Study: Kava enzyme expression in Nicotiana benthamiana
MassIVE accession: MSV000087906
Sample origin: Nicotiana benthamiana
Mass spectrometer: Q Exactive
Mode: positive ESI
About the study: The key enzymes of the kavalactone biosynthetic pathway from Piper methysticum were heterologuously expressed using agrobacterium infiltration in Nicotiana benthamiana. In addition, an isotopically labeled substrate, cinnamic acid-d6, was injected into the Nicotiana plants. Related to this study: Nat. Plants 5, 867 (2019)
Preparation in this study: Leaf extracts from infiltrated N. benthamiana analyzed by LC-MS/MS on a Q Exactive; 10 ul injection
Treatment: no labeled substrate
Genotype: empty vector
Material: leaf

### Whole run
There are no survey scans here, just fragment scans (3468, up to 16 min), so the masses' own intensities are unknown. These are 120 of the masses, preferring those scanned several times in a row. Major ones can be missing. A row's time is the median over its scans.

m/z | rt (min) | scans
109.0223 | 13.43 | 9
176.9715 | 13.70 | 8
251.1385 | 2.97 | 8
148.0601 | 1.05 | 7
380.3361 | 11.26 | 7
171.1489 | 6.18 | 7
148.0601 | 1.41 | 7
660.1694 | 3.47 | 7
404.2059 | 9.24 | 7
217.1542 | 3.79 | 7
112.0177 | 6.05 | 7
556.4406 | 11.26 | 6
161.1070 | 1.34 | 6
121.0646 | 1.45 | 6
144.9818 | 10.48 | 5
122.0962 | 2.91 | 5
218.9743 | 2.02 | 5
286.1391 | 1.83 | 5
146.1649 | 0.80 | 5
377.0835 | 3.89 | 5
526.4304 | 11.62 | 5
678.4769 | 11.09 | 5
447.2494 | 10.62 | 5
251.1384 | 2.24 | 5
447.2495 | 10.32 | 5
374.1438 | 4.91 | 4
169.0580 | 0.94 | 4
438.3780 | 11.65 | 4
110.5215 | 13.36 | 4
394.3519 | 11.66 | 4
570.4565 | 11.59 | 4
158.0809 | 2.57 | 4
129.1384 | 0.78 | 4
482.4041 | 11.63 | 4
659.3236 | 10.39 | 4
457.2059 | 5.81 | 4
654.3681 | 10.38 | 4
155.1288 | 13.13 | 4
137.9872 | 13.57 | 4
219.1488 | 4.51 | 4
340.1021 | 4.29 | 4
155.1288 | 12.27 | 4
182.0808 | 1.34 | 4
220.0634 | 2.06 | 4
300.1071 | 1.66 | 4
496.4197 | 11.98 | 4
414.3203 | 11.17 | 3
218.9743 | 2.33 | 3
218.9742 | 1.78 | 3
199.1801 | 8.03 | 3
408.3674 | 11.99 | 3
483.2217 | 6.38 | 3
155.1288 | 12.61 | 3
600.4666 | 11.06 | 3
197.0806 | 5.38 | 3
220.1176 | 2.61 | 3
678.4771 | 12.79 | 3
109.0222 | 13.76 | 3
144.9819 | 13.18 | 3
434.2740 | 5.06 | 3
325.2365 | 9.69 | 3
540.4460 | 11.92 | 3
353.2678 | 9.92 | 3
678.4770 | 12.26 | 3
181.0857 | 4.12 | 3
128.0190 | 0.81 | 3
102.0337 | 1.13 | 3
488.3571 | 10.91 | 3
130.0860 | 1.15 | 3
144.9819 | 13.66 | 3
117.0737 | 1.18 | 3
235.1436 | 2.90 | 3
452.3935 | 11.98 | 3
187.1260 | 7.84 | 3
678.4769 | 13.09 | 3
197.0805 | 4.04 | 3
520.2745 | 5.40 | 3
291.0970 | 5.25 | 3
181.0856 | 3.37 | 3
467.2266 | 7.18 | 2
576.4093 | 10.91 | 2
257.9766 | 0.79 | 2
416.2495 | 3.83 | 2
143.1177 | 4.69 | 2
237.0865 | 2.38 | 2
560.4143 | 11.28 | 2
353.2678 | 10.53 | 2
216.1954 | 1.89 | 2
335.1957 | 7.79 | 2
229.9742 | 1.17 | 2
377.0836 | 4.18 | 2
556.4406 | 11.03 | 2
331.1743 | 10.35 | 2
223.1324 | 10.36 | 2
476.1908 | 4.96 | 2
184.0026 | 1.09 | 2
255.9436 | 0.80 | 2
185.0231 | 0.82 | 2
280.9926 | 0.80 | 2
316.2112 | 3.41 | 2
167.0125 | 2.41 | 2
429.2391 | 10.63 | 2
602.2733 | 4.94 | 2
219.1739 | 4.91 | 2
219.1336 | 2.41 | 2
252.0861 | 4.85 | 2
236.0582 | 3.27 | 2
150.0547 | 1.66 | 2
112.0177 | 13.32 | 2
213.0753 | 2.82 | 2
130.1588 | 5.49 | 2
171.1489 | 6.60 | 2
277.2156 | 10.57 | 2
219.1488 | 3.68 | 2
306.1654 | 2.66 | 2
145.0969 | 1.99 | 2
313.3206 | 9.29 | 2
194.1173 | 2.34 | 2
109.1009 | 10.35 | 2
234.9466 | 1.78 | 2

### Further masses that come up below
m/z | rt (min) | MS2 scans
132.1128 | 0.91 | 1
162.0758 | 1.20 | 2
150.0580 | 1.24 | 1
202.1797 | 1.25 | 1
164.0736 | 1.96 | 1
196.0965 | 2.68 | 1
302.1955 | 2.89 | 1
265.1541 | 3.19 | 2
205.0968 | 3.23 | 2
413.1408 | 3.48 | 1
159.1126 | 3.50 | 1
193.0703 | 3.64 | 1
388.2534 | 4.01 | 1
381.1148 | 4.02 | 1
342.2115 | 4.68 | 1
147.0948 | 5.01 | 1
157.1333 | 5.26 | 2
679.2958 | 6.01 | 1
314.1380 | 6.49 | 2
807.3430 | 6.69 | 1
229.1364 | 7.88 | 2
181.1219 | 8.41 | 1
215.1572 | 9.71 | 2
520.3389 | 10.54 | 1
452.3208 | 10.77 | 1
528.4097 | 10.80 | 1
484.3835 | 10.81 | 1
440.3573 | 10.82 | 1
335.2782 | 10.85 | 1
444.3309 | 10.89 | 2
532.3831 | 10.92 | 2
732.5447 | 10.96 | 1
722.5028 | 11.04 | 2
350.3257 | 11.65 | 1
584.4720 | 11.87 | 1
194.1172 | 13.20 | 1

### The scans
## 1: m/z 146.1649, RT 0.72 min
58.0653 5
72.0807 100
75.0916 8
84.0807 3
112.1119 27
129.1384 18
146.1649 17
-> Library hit: spermidine; C7H19N3; [M+H]+; NCCCCNCCCN.
Fragment ions:
- 146.1649 C7H20N3+ precursor
- 129.1384 C7H17N2+ loss of NH3
- 75.0916 C3H11N2+ loss of C4H9N
- 72.0807 C4H10N+ (*CCCCN)
- 58.0653 C3H8N+ loss of C4H12N2

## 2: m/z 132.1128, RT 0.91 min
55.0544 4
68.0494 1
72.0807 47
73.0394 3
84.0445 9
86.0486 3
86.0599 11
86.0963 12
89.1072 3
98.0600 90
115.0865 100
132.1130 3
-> [M+H]+ of C5H13N3O; best candidate, uncertain: N-carbamoylputrescine, NCCCCNC(N)=O. (p = 0.69). Class: Carboximidic acids and derivatives.
Structure candidates for C5H13N3O [M+H]+, most likely first:
- N-carbamoylputrescine, NCCCCNC(N)=O 69%
- not listed 31%
Fragment ions:
- 132.1130 C5H14N3O+ precursor
- 115.0865 C5H11N2O+ loss of NH3
- 86.0599 C4H8NO+ loss of CH6N2
- 72.0807 C4H10N+ loss of CH4N2O
- 55.0544 C4H7+ loss of CH7N3O

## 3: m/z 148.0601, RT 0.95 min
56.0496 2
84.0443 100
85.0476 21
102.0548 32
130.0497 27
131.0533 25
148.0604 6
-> C5H9NO4, seen as [M+H]+. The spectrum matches glutamic acid, NC(CCC(=O)O)C(=O)O (MSI level 2). Class: Organic acids and derivatives / Carboxylic acids and derivatives.
Fragment ions:
- 148.0604 C5H10NO4+ precursor
- 130.0497 C5H8NO3+ loss of H2O
- 102.0548 C4H8NO2+ loss of CH2O2
- 84.0443 C4H6NO+ loss of CH2O2 + H2O
- 56.0496 C3H6N+ loss of C2H4O4

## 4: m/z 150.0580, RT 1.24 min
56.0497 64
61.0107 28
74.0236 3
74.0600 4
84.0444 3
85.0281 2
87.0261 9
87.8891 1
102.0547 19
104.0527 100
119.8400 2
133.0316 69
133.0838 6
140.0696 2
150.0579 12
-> Methionine, C5H11NO2S, [M+H]+, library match (level 2). SMILES C(CC(N)C(=O)O)SC. (Organic acids and derivatives > Carboxylic acids and derivatives).
Fragment ions:
- 150.0579 C5H12NO2S+ precursor
- 133.0316 C5H9O2S+ loss of NH3
- 104.0527 C4H10NS+ loss of CH2O2
- 102.0547 C4H8NO2+ loss of CH4S
- 87.0261 C4H7S+ loss of CH5NO2
- 85.0281 C4H5O2+
- 84.0444 C4H6NO+
- 74.0600 C3H8NO+ loss of C2H4OS
- 74.0236 C2H4NO2+ loss of C3H8S
- 61.0107 C2H5S+ loss of C3H7NO2
- 56.0497 C3H6N+ loss of C2H6O2S

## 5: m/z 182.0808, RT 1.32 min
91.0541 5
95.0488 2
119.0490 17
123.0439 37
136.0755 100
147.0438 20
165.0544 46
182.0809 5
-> Putatively Tyrosine (C9H11NO3, [M+H]+): NC(Cc1ccc(O)cc1)C(=O)O. Compound class: Carboxylic acids and derivatives.
Fragment ions:
- 182.0809 C9H12NO3+ precursor
- 165.0544 C9H9O3+ loss of NH3
- 147.0438 C9H7O2+ loss of H2O + NH3
- 136.0755 C8H10NO+ loss of CH2O2
- 123.0439 C7H7O2+ loss of C2H5NO
- 119.0490 C8H7O+ loss of CH5NO2
- 95.0488 C6H7O+ loss of C3H5NO2
- 91.0541 C7H7+ loss of C2H5NO3

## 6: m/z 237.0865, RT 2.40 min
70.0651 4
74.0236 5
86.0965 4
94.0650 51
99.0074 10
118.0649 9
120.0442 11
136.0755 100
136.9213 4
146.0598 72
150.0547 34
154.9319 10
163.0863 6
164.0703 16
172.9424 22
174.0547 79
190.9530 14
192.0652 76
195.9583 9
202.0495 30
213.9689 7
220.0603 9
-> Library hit: Formylkynurenine; C11H12N2O4; [M+H]+; c1ccc(NC=O)c(C(=O)CC(N)C(=O)O)c1. Belongs to Organic oxygen compounds / Organooxygen compounds.
Fragment ions:
- 220.0603 C11H10NO4+ loss of NH3
- 202.0495 C11H8NO3+ loss of H2O + NH3
- 192.0652 C10H10NO3+ loss of CH3NO
- 174.0547 C10H8NO2+ loss of CH5NO2
- 164.0703 C9H10NO2+ (*CC(=O)c1ccccc1NC=O)
- 163.0863 C9H11N2O+ loss of C2H2O3
- 150.0547 C8H8NO2+ (*C(=O)c1ccccc1NC=O)
- 146.0598 C9H8NO+ loss of C2H5NO3
- 136.0755 C8H10NO+ loss of C3H3NO3
- 120.0442 C7H6NO+ (*c1ccccc1NC=O)
- 118.0649 C8H8N+ loss of C3H5NO4
- 99.0074 C4H3O3+ loss of C7H10N2O
- 94.0650 C6H8N+ loss of C5H5NO4
- 74.0236 C2H4NO2+ loss of C9H9NO2
- 70.0651 C4H8N+ loss of C7H5NO4

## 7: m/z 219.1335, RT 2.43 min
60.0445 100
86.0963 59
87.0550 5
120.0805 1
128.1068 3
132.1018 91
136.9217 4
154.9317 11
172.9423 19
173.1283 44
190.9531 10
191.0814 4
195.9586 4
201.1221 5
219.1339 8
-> Putatively Serylleucine (C9H18N2O4, [M+H]+): CC(C)CC(NC(=O)C(N)CO)C(=O)O A positional isomer or stereoisomer could give the same spectrum.
Fragment ions:
- 219.1339 C9H19N2O4+ precursor
- 173.1283 C8H17N2O2+ loss of CH2O2
- 132.1018 C6H14NO2+ loss of C3H5NO2
- 128.1068 C7H14NO+ loss of C2H5NO3
- 87.0550 C3H7N2O+ loss of C6H12O3
- 86.0963 C5H12N+ loss of C4H7NO4
- 60.0445 C2H6NO+ loss of C7H13NO3

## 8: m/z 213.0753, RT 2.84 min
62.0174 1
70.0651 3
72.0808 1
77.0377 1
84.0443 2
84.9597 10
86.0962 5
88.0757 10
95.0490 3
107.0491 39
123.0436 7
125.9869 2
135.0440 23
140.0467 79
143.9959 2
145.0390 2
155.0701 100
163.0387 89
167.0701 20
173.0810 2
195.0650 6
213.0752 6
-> [M+H]+ of C10H12O5; a weak lead is Danielone, COc1cc(C(=O)CO)cc(OC)c1O or something close to it. (p = 0.53). Class: Organooxygen compounds.
Structure candidates for C10H12O5 [M+H]+, most likely first:
- Danielone, COc1cc(C(=O)CO)cc(OC)c1O 44%
- not listed 56%
Fragment ions:
- 213.0752 C10H13O5+ precursor
- 195.0650 C10H11O4+ loss of H2O
- 167.0701 C9H11O3+ loss of CH2O2
- 163.0387 C9H7O3+
- 155.0701 C8H11O3+ loss of C2H2O2
- 140.0467 C7H8O3+•
- 135.0440 C8H7O2+ loss of C2H6O3
- 123.0436 C7H7O2+ loss of C3H6O3
- 107.0491 C7H7O+ loss of C3H6O4

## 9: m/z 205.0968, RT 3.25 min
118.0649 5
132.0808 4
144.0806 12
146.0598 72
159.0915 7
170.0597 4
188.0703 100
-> Tryptophan, C11H12N2O2, [M+H]+, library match (level 2). SMILES NC(Cc1c[nH]c2ccccc12)C(=O)O Alternative with the same formula: O=C(O)CNCc1c[nH]c2ccccc12.
Fragment ions:
- 188.0703 C11H10NO2+ loss of NH3
- 170.0597 C11H8NO+ loss of H2O + NH3
- 159.0915 C10H11N2+ loss of CH2O2
- 146.0598 C9H8NO+ loss of C2H5NO
- 144.0806 C10H10N+ loss of CH3NO2
- 132.0808 C9H10N+ loss of C2H3NO2
- 118.0649 C8H8N+ loss of C3H5NO2

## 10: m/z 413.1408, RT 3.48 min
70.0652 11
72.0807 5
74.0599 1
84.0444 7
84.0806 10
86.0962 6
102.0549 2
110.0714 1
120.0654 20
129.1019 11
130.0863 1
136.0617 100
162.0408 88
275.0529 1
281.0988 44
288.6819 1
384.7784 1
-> [M+H]+ of C15H20N6O8. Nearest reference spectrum N6-Threonylcarbamoyladenosine, CC(O)C(NC(=O)Nc1ncnc2c1ncn2C1OC(CO)C(O)C1O)C(=O)O; the fit is partial, so an isomer is as likely.
Fragment ions:
- 281.0988 C10H13N6O4+ loss of C5H8O4
- 162.0408 C6H4N5O+
- 136.0617 C5H6N5+
- 120.0654 C4H10NO3+
- 102.0549 C4H8NO2+
- 74.0599 C3H8NO+

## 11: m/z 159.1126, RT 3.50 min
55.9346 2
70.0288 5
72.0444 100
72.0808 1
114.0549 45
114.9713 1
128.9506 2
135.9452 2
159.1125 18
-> [M+H]+ of C7H14N2O2; best candidate, uncertain: N,N-dimethylmorpholine-4-carboxamide, CN(C)C(=O)N1CCOCC1. (p = 0.63). Class: Oxazinanes.
Structure candidates for C7H14N2O2 [M+H]+, most likely first:
- N,N-dimethylmorpholine-4-carboxamide, CN(C)C(=O)N1CCOCC1 63%
- not listed 37%
Fragment ions:
- 159.1125 C7H15N2O2+ precursor
- 114.0549 C5H8NO2+ loss of C2H7N
- 72.0444 C3H6NO+ loss of C4H9NO
- 70.0288 C3H4NO+ loss of C4H11NO

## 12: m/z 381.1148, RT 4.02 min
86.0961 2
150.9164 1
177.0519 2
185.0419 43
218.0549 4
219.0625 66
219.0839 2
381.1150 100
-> [M+Na]+ of C16H22O9; a weak lead is COc1cc(C(C)=O)cc(OC)c1OC1OC(CO)C(O)C(O)C1O or something close to it. (p = 0.51). Class: Organooxygen compounds.
Structure candidates for C16H22O9 [M+Na]+, most likely first:
- COc1cc(C(C)=O)cc(OC)c1OC1OC(CO)C(O)C(O)C1O 16%
- not listed 84%
Fragment ions:
- 381.1150 C16H22NaO9+ precursor
- 219.0625 C10H12NaO4+ loss of C6H10O5
- 185.0419 C6H10NaO5+ loss of C10H12O4

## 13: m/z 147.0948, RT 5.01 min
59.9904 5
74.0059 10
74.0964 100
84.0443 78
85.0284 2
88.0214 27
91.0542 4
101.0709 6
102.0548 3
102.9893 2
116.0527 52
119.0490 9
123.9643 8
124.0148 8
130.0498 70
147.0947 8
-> [M+H]+ of C6H14N2S, probably 1,1-diethyl-3-methylthiourea, CCN(CC)C(=S)NC. (p = 0.73). Class: Thioureas.
Structure candidates for C6H14N2S [M+H]+, most likely first:
- 1,1-diethyl-3-methylthiourea, CCN(CC)C(=S)NC 73%
- not listed 27%
Fragment ions:
- 147.0947 C6H15N2S+ precursor
- 116.0527 C5H10NS+ loss of CH5N
- 88.0214 C3H6NS+ loss of C3H9N
- 74.0964 C4H12N+ (*N(CC)CC)
- 74.0059 C2H4NS+ loss of C4H11N
- 59.9904 CH2NS+ loss of C5H13N

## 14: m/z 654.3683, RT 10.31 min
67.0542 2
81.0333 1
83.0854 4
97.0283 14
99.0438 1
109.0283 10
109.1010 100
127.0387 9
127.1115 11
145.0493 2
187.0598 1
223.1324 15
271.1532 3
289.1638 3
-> [M+NH4]+ of C30H52O14; a weak lead is CCC(C)CCCC(=O)OC1C(OC2(CO)OC(COC(C)=O)C(O)C2O)OC(CO)C(O)C1OC(=O)CCCC(C)CC or something close to it. (p = 0.52). Class: Saccharolipids.
Structure candidates for C30H52O14 [M+NH4]+, most likely first:
- CCC(C)CCCC(=O)OC1C(OC2(CO)OC(COC(C)=O)C(O)C2O)OC(CO)C(O)C1OC(=O)CCCC(C)CC 13%
- not listed 87%
Fragment ions:
- 223.1324 C13H19O3+
- 127.1115 C8H15O+
- 127.0387 C6H7O3+
- 109.1010 C8H13+
- 109.0283 C6H5O2+
- 97.0283 C5H5O2+
- 83.0854 C6H11+

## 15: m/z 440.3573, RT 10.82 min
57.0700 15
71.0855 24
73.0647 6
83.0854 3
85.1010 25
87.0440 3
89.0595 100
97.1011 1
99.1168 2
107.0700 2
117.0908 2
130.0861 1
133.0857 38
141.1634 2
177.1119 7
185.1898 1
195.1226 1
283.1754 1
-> [M+NH4]+ of C22H46O7; a weak lead is CCCCCCCCCCOCCOCCOCCOCCOCCOCCO or something close to it. (p = 0.64). Class: Organooxygen compounds.
Fragment ions:
- 177.1119 C8H17O4+
- 133.0857 C6H13O3+
- 89.0595 C4H9O2+
- 85.1010 C6H13+
- 73.0647 C4H9O+
- 71.0855 C5H11+
- 57.0700 C4H9+

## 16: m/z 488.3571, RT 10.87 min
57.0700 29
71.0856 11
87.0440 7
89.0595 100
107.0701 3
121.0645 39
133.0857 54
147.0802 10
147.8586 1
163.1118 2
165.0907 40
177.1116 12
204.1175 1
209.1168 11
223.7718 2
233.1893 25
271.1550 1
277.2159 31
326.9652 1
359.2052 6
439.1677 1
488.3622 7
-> [M+NH4]+ of C26H46O7, probably CC(C)(C)CC(C)(C)c1ccc(OCCOCCOCCOCCOCCOCCO)cc1. (p = 0.77). Class: Benzene and substituted derivatives.
Structure candidates for C26H46O7 [M+NH4]+, most likely first:
- CC(C)(C)CC(C)(C)c1ccc(OCCOCCOCCOCCOCCOCCO)cc1 77%
- not listed 23%
Fragment ions:
- 488.3622 C26H50NO7+ precursor
- 359.2052 C18H31O7+ (*c1ccc(OCCOCCOCCOCCOCCOCCO)cc1)
- 233.1893 C16H25O+ (*CCOc1ccc(C(C)(C)CC(C)(C)C)cc1)
- 209.1168 C12H17O3+
- 165.0907 C10H13O2+
- 147.0802 C10H11O+
- 121.0645 C8H9O+
- 87.0440 C4H7O2+
- 71.0856 C5H11+ (*CC(C)(C)C)
- 57.0700 C4H9+ (*C(C)(C)C)

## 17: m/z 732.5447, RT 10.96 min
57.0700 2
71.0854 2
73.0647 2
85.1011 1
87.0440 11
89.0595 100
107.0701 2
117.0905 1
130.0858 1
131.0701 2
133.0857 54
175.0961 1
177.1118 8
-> [M+NH4]+ of C36H74O13; a weak lead is CCCCCCCCCCCCOCCOCCOCCOCCOCCOCCOCCOCCOCCOCCOCCOCCO or something close to it. (p = 0.53). Class: Organooxygen compounds.
Fragment ions:
- 177.1118 C8H17O4+
- 133.0857 C6H13O3+
- 89.0595 C4H9O2+
- 87.0440 C4H7O2+

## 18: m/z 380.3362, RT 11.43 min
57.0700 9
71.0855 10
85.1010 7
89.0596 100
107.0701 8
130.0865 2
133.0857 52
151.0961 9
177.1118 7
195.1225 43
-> [M+NH4]+ of C20H42O5; probably 3,6,9,12-Tetraoxatetracosan-1-ol, CCCCCCCCCCCCOCCOCCOCCOCCO or a near isomer. (p = 0.81).
Fragment ions:
- 195.1225 C8H19O5+ loss of C12H27N
- 151.0961 C6H15O4+
- 107.0701 C4H11O3+
- 85.1010 C6H13+
- 71.0855 C5H11+
- 57.0700 C4H9+

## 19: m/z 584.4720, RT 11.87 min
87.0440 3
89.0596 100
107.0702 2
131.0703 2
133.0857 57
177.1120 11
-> [M+NH4]+ of C30H62O9; a weak lead is CCCCCCCCCCCCCCOCCOCCOCCOCCOCCOCCOCCOCCO or something close to it. (p = 0.60). Class: Organooxygen compounds.
Fragment ions:
- 177.1120 C8H17O4+
- 133.0857 C6H13O3+
- 89.0596 C4H9O2+

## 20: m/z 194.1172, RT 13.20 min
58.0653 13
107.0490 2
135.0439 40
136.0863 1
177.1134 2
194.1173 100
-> [M]+ of C11H16NO2; best candidate, uncertain: (4-carboxyphenyl)methyl-trimethylazanium, C[N+](C)(C)Cc1ccc(C(=O)O)cc1. (p = 0.58).
Structure candidates for C11H16NO2 [M]+, most likely first:
- (4-carboxyphenyl)methyl-trimethylazanium, C[N+](C)(C)Cc1ccc(C(=O)O)cc1 58%
- (3-carboxyphenyl)methyl-trimethylazanium, C[N+](C)(C)Cc1cccc(C(=O)O)c1 6%
- not listed 36%
Fragment ions:
- 194.1173 C11H16NO2+ precursor
- 135.0439 C8H7O2+ loss of C3H9N
- 107.0490 C7H7O+ loss of C4H9NO
- 58.0653 C3H8N+ loss of C8H8O2

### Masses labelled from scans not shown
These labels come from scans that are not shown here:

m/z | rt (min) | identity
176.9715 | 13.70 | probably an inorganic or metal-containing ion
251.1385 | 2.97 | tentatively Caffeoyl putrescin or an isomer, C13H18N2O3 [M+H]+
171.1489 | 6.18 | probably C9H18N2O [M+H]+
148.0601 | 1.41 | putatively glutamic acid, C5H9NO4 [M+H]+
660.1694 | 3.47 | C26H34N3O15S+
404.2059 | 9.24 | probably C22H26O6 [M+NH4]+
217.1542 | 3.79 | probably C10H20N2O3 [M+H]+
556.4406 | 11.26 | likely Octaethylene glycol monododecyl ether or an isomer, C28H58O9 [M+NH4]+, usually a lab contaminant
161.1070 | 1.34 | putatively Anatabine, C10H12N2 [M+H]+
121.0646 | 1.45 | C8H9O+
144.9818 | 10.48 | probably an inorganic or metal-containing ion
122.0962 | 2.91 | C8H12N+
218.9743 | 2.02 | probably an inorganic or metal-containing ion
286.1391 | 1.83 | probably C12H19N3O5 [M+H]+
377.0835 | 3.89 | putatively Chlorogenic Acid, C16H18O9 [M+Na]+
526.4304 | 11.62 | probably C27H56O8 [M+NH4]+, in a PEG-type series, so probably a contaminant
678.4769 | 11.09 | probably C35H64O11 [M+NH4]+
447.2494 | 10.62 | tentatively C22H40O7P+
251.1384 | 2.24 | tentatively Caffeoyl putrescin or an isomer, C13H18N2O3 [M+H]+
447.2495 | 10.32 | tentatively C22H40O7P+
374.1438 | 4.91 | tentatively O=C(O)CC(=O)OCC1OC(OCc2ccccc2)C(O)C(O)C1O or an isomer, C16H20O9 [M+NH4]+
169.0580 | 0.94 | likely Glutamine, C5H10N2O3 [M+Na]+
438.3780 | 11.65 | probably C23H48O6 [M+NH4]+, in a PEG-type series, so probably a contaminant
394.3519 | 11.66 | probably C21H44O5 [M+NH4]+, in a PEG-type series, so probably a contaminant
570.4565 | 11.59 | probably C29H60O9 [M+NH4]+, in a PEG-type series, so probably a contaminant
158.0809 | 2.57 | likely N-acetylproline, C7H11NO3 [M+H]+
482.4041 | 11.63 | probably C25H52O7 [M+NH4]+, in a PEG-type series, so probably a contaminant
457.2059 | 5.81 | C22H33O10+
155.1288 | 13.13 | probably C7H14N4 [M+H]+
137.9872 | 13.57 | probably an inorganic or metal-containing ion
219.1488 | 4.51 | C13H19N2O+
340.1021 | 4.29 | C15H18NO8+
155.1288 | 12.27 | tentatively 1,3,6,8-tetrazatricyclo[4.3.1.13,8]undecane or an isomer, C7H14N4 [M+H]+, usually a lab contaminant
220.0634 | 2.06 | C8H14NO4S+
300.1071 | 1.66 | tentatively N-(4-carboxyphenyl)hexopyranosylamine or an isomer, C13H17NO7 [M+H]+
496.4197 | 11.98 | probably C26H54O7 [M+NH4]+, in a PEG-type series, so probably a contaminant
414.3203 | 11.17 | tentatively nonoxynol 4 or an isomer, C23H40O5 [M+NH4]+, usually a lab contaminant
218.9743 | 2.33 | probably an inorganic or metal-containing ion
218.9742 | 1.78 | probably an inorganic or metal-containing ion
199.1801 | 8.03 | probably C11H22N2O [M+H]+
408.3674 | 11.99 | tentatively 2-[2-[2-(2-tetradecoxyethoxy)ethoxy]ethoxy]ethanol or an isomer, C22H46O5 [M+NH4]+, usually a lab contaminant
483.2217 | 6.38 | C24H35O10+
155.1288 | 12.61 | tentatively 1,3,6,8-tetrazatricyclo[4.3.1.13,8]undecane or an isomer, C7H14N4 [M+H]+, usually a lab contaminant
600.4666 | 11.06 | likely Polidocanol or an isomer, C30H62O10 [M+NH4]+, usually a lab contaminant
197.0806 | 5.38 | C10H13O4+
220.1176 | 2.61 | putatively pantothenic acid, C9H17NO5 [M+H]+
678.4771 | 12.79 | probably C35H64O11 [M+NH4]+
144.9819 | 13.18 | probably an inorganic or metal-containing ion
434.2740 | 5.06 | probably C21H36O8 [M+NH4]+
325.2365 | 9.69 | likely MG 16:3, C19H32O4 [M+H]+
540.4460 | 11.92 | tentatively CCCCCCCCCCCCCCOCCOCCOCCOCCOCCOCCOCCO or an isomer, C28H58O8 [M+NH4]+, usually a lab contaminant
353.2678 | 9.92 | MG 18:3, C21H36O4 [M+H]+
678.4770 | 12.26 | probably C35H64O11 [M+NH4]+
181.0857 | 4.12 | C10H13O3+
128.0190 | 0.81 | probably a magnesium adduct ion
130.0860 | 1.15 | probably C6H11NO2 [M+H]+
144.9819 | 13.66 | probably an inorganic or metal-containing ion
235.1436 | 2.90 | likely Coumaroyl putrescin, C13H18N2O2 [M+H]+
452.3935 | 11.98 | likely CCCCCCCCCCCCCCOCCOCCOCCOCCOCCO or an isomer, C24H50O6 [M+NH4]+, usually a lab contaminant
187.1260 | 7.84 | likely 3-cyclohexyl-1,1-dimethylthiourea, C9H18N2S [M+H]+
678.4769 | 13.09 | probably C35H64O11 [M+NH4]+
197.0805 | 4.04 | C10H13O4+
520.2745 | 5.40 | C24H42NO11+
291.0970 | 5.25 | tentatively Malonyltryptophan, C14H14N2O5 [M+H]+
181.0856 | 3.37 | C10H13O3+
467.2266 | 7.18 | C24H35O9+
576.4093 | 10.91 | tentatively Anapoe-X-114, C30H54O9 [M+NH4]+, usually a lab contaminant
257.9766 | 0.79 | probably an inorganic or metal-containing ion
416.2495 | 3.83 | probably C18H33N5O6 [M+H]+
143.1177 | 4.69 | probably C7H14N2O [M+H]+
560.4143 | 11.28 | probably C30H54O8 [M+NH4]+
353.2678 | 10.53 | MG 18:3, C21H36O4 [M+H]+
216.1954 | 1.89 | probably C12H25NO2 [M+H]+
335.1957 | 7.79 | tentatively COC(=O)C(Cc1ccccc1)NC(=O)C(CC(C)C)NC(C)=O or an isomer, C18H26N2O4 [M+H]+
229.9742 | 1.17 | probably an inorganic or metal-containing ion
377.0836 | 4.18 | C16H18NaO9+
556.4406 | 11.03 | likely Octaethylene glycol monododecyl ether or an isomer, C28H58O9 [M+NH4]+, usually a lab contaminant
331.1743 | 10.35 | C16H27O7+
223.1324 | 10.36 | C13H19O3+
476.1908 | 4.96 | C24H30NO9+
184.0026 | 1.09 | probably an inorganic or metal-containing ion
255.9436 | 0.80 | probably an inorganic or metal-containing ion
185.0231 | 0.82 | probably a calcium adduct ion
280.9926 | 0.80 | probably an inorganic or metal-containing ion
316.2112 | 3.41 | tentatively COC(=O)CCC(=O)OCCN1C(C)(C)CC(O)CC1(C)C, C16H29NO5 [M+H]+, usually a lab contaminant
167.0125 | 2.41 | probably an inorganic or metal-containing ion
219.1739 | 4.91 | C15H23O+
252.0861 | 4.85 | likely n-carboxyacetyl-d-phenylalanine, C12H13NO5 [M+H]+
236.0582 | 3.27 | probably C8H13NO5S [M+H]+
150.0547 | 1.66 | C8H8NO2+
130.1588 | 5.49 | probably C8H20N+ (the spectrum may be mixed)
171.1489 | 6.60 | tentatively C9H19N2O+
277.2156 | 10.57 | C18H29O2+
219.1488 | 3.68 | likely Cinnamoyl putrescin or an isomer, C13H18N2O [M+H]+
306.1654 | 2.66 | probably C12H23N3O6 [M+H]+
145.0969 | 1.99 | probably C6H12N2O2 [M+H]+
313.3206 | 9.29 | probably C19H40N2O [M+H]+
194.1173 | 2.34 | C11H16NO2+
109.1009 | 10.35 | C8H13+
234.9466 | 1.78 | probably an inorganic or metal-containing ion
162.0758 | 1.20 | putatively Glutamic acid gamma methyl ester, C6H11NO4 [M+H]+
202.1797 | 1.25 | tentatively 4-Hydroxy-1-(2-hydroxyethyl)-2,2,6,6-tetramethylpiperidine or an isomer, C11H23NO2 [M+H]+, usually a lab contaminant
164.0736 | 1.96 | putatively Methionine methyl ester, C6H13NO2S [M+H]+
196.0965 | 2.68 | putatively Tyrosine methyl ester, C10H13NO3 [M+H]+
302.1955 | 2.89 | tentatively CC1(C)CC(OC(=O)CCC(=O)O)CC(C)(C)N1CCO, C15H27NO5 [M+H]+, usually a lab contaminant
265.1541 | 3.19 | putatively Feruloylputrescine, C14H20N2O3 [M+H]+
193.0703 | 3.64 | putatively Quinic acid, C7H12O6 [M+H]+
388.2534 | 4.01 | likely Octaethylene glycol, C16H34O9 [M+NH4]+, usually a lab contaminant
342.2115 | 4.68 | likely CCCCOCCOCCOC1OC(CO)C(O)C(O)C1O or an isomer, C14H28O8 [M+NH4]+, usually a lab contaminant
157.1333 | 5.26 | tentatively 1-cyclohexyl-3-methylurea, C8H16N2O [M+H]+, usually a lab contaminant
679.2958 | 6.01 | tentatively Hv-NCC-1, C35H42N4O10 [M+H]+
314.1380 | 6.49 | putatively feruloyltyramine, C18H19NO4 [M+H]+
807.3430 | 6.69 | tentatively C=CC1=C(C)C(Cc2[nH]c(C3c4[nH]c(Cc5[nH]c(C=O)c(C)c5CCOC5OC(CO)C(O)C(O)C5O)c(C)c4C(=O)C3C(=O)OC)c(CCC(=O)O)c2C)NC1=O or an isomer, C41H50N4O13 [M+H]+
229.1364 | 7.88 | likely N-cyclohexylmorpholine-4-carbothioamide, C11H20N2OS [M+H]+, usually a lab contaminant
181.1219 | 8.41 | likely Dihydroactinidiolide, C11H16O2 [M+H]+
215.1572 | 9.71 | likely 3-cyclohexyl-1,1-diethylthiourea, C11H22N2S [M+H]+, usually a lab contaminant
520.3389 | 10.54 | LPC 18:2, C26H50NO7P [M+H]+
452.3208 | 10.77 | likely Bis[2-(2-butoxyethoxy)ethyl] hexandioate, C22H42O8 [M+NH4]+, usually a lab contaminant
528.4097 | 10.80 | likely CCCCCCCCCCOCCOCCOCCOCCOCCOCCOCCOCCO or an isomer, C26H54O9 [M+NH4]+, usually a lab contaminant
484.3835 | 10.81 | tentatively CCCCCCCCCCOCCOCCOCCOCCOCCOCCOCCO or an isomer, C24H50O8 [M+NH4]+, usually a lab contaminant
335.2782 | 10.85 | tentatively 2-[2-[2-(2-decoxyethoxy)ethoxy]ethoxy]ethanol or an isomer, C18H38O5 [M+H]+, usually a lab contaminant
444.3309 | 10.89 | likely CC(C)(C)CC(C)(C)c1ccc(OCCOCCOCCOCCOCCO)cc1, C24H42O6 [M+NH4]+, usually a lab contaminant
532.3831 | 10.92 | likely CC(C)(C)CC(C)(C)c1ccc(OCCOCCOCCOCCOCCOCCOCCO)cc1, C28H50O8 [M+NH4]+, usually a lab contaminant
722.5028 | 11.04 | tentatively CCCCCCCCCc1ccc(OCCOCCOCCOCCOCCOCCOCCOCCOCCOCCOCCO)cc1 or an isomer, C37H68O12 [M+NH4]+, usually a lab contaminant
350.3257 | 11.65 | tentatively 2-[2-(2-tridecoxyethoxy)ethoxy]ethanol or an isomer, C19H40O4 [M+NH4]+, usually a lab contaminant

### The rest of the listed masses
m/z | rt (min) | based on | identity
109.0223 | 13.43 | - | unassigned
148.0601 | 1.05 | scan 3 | putatively glutamic acid, C5H9NO4 [M+H]+
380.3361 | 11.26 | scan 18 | likely 3,6,9,12-Tetraoxatetracosan-1-ol or an isomer, C20H42O5 [M+NH4]+, usually a lab contaminant
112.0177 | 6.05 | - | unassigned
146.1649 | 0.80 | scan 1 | putatively spermidine, C7H19N3 [M+H]+
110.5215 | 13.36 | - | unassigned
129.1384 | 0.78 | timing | probably [M+H-NH3]+ of the molecule that gives 146.1649 (putatively spermidine)
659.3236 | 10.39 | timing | probably [M+Na]+ of the molecule that gives 654.3681 (C30H52O14)
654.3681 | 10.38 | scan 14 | tentatively CCC(C)CCCC(=O)OC1C(OC2(CO)OC(COC(C)=O)C(O)C2O)OC(CO)C(O)C1OC(=O)CCCC(C)CC or an isomer, C30H52O14 [M+NH4]+
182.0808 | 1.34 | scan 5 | putatively Tyrosine, C9H11NO3 [M+H]+
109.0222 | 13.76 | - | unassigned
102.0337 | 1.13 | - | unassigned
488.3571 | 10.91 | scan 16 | likely CC(C)(C)CC(C)(C)c1ccc(OCCOCCOCCOCCOCCOCCO)cc1, C26H46O7 [M+NH4]+, usually a lab contaminant
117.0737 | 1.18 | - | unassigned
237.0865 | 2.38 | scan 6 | putatively Formylkynurenine, C11H12N2O4 [M+H]+
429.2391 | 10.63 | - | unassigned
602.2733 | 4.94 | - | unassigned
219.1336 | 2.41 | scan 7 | putatively Serylleucine or an isomer, C9H18N2O4 [M+H]+
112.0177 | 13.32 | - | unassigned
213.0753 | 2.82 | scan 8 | tentatively Danielone or an isomer, C10H12O5 [M+H]+
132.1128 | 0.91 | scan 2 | tentatively N-carbamoylputrescine, C5H13N3O [M+H]+
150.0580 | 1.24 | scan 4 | putatively Methionine, C5H11NO2S [M+H]+
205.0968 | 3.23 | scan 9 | putatively Tryptophan or an isomer, C11H12N2O2 [M+H]+
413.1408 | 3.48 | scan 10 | tentatively N6-Threonylcarbamoyladenosine or an isomer, C15H20N6O8 [M+H]+
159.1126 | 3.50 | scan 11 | tentatively N,N-dimethylmorpholine-4-carboxamide, C7H14N2O2 [M+H]+
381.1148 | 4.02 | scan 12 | tentatively COc1cc(C(C)=O)cc(OC)c1OC1OC(CO)C(O)C(O)C1O or an isomer, C16H22O9 [M+Na]+
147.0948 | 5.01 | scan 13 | likely 1,1-diethyl-3-methylthiourea, C6H14N2S [M+H]+
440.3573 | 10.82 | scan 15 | tentatively CCCCCCCCCCOCCOCCOCCOCCOCCOCCO or an isomer, C22H46O7 [M+NH4]+, usually a lab contaminant
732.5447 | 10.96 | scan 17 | tentatively CCCCCCCCCCCCOCCOCCOCCOCCOCCOCCOCCOCCOCCOCCOCCOCCO or an isomer, C36H74O13 [M+NH4]+, usually a lab contaminant
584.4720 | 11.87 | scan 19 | tentatively CCCCCCCCCCCCCCOCCOCCOCCOCCOCCOCCOCCOCCO or an isomer, C30H62O9 [M+NH4]+, usually a lab contaminant
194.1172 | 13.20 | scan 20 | tentatively (4-carboxyphenyl)methyl-trimethylazanium, C11H16NO2 [M]+, usually a lab contaminant

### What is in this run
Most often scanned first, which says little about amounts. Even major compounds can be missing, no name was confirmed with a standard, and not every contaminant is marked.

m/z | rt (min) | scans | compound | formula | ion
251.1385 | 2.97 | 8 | tentatively Caffeoyl putrescin or an isomer | C13H18N2O3 | [M+H]+
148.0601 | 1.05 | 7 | putatively glutamic acid | C5H9NO4 | [M+H]+
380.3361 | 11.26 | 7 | likely 3,6,9,12-Tetraoxatetracosan-1-ol or an isomer, usually a lab contaminant | C20H42O5 | [M+NH4]+
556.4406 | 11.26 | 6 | likely Octaethylene glycol monododecyl ether or an isomer, usually a lab contaminant | C28H58O9 | [M+NH4]+
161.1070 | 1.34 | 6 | putatively Anatabine | C10H12N2 | [M+H]+
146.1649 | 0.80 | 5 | putatively spermidine | C7H19N3 | [M+H]+
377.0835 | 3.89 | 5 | putatively Chlorogenic Acid | C16H18O9 | [M+Na]+
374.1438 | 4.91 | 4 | tentatively O=C(O)CC(=O)OCC1OC(OCc2ccccc2)C(O)C(O)C1O or an isomer | C16H20O9 | [M+NH4]+
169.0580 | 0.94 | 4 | likely Glutamine | C5H10N2O3 | [M+Na]+
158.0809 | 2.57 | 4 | likely N-acetylproline | C7H11NO3 | [M+H]+
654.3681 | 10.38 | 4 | tentatively CCC(C)CCCC(=O)OC1C(OC2(CO)OC(COC(C)=O)C(O)C2O)OC(CO)C(O)C1OC(=O)CCCC(C)CC or an isomer | C30H52O14 | [M+NH4]+
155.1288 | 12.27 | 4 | tentatively 1,3,6,8-tetrazatricyclo[4.3.1.13,8]undecane or an isomer, usually a lab contaminant | C7H14N4 | [M+H]+
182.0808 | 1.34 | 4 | putatively Tyrosine | C9H11NO3 | [M+H]+
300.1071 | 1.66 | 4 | tentatively N-(4-carboxyphenyl)hexopyranosylamine or an isomer | C13H17NO7 | [M+H]+
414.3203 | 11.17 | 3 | tentatively nonoxynol 4 or an isomer, usually a lab contaminant | C23H40O5 | [M+NH4]+
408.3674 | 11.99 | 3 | tentatively 2-[2-[2-(2-tetradecoxyethoxy)ethoxy]ethoxy]ethanol or an isomer, usually a lab contaminant | C22H46O5 | [M+NH4]+
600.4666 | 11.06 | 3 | likely Polidocanol or an isomer, usually a lab contaminant | C30H62O10 | [M+NH4]+
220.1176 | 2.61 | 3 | putatively pantothenic acid | C9H17NO5 | [M+H]+
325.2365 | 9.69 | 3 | likely MG 16:3 | C19H32O4 | [M+H]+
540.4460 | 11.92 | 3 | tentatively CCCCCCCCCCCCCCOCCOCCOCCOCCOCCOCCOCCO or an isomer, usually a lab contaminant | C28H58O8 | [M+NH4]+
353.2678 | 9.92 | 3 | MG 18:3 | C21H36O4 | [M+H]+
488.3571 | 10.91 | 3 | likely CC(C)(C)CC(C)(C)c1ccc(OCCOCCOCCOCCOCCOCCO)cc1, usually a lab contaminant | C26H46O7 | [M+NH4]+
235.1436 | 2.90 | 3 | likely Coumaroyl putrescin | C13H18N2O2 | [M+H]+
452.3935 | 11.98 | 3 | likely CCCCCCCCCCCCCCOCCOCCOCCOCCOCCO or an isomer, usually a lab contaminant | C24H50O6 | [M+NH4]+
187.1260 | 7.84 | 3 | likely 3-cyclohexyl-1,1-dimethylthiourea | C9H18N2S | [M+H]+
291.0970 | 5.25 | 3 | tentatively Malonyltryptophan | C14H14N2O5 | [M+H]+
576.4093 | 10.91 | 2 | tentatively Anapoe-X-114, usually a lab contaminant | C30H54O9 | [M+NH4]+
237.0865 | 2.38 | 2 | putatively Formylkynurenine | C11H12N2O4 | [M+H]+
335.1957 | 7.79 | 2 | tentatively COC(=O)C(Cc1ccccc1)NC(=O)C(CC(C)C)NC(C)=O or an isomer | C18H26N2O4 | [M+H]+
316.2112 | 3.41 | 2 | tentatively COC(=O)CCC(=O)OCCN1C(C)(C)CC(O)CC1(C)C, usually a lab contaminant | C16H29NO5 | [M+H]+
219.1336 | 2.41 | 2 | putatively Serylleucine or an isomer | C9H18N2O4 | [M+H]+
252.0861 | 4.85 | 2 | likely n-carboxyacetyl-d-phenylalanine | C12H13NO5 | [M+H]+
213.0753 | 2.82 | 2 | tentatively Danielone or an isomer | C10H12O5 | [M+H]+
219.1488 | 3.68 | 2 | likely Cinnamoyl putrescin or an isomer | C13H18N2O | [M+H]+
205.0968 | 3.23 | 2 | putatively Tryptophan or an isomer | C11H12N2O2 | [M+H]+
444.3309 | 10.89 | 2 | likely CC(C)(C)CC(C)(C)c1ccc(OCCOCCOCCOCCOCCO)cc1, usually a lab contaminant | C24H42O6 | [M+NH4]+
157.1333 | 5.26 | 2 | tentatively 1-cyclohexyl-3-methylurea, usually a lab contaminant | C8H16N2O | [M+H]+
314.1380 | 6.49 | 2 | putatively feruloyltyramine | C18H19NO4 | [M+H]+
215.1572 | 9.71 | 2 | likely 3-cyclohexyl-1,1-diethylthiourea, usually a lab contaminant | C11H22N2S | [M+H]+
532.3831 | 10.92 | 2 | likely CC(C)(C)CC(C)(C)c1ccc(OCCOCCOCCOCCOCCOCCOCCO)cc1, usually a lab contaminant | C28H50O8 | [M+NH4]+
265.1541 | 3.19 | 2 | putatively Feruloylputrescine | C14H20N2O3 | [M+H]+
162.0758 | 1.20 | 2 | putatively Glutamic acid gamma methyl ester | C6H11NO4 | [M+H]+
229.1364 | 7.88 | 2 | likely N-cyclohexylmorpholine-4-carbothioamide, usually a lab contaminant | C11H20N2OS | [M+H]+
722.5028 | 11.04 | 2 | tentatively CCCCCCCCCc1ccc(OCCOCCOCCOCCOCCOCCOCCOCCOCCOCCOCCO)cc1 or an isomer, usually a lab contaminant | C37H68O12 | [M+NH4]+
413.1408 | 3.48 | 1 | tentatively N6-Threonylcarbamoyladenosine or an isomer | C15H20N6O8 | [M+H]+
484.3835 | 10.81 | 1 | tentatively CCCCCCCCCCOCCOCCOCCOCCOCCOCCOCCO or an isomer, usually a lab contaminant | C24H50O8 | [M+NH4]+
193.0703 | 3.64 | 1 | putatively Quinic acid | C7H12O6 | [M+H]+
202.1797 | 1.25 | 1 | tentatively 4-Hydroxy-1-(2-hydroxyethyl)-2,2,6,6-tetramethylpiperidine or an isomer, usually a lab contaminant | C11H23NO2 | [M+H]+
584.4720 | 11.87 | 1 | tentatively CCCCCCCCCCCCCCOCCOCCOCCOCCOCCOCCOCCOCCO or an isomer, usually a lab contaminant | C30H62O9 | [M+NH4]+
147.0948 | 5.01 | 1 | likely 1,1-diethyl-3-methylthiourea | C6H14N2S | [M+H]+
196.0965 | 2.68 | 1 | putatively Tyrosine methyl ester | C10H13NO3 | [M+H]+
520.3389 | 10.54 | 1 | LPC 18:2 | C26H50NO7P | [M+H]+
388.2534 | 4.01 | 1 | likely Octaethylene glycol, usually a lab contaminant | C16H34O9 | [M+NH4]+
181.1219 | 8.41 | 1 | likely Dihydroactinidiolide | C11H16O2 | [M+H]+
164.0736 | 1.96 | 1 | putatively Methionine methyl ester | C6H13NO2S | [M+H]+
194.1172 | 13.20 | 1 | tentatively (4-carboxyphenyl)methyl-trimethylazanium, usually a lab contaminant | C11H16NO2 | [M]+
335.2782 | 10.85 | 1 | tentatively 2-[2-[2-(2-decoxyethoxy)ethoxy]ethoxy]ethanol or an isomer, usually a lab contaminant | C18H38O5 | [M+H]+
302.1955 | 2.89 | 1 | tentatively CC1(C)CC(OC(=O)CCC(=O)O)CC(C)(C)N1CCO, usually a lab contaminant | C15H27NO5 | [M+H]+
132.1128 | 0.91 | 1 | tentatively N-carbamoylputrescine | C5H13N3O | [M+H]+
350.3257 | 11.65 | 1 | tentatively 2-[2-(2-tridecoxyethoxy)ethoxy]ethanol or an isomer, usually a lab contaminant | C19H40O4 | [M+NH4]+
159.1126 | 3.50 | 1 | tentatively N,N-dimethylmorpholine-4-carboxamide | C7H14N2O2 | [M+H]+
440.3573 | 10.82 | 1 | tentatively CCCCCCCCCCOCCOCCOCCOCCOCCOCCO or an isomer, usually a lab contaminant | C22H46O7 | [M+NH4]+
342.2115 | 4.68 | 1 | likely CCCCOCCOCCOC1OC(CO)C(O)C(O)C1O or an isomer, usually a lab contaminant | C14H28O8 | [M+NH4]+
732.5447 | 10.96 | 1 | tentatively CCCCCCCCCCCCOCCOCCOCCOCCOCCOCCOCCOCCOCCOCCOCCOCCO or an isomer, usually a lab contaminant | C36H74O13 | [M+NH4]+
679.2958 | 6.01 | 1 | tentatively Hv-NCC-1 | C35H42N4O10 | [M+H]+
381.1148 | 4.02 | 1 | tentatively COc1cc(C(C)=O)cc(OC)c1OC1OC(CO)C(O)C(O)C1O or an isomer | C16H22O9 | [M+Na]+
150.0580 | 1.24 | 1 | putatively Methionine | C5H11NO2S | [M+H]+
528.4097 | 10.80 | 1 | likely CCCCCCCCCCOCCOCCOCCOCCOCCOCCOCCOCCO or an isomer, usually a lab contaminant | C26H54O9 | [M+NH4]+
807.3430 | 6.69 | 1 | tentatively C=CC1=C(C)C(Cc2[nH]c(C3c4[nH]c(Cc5[nH]c(C=O)c(C)c5CCOC5OC(CO)C(O)C(O)C5O)c(C)c4C(=O)C3C(=O)OC)c(CCC(=O)O)c2C)NC1=O or an isomer | C41H50N4O13 | [M+H]+
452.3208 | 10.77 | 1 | likely Bis[2-(2-butoxyethoxy)ethyl] hexandioate, usually a lab contaminant | C22H42O8 | [M+NH4]+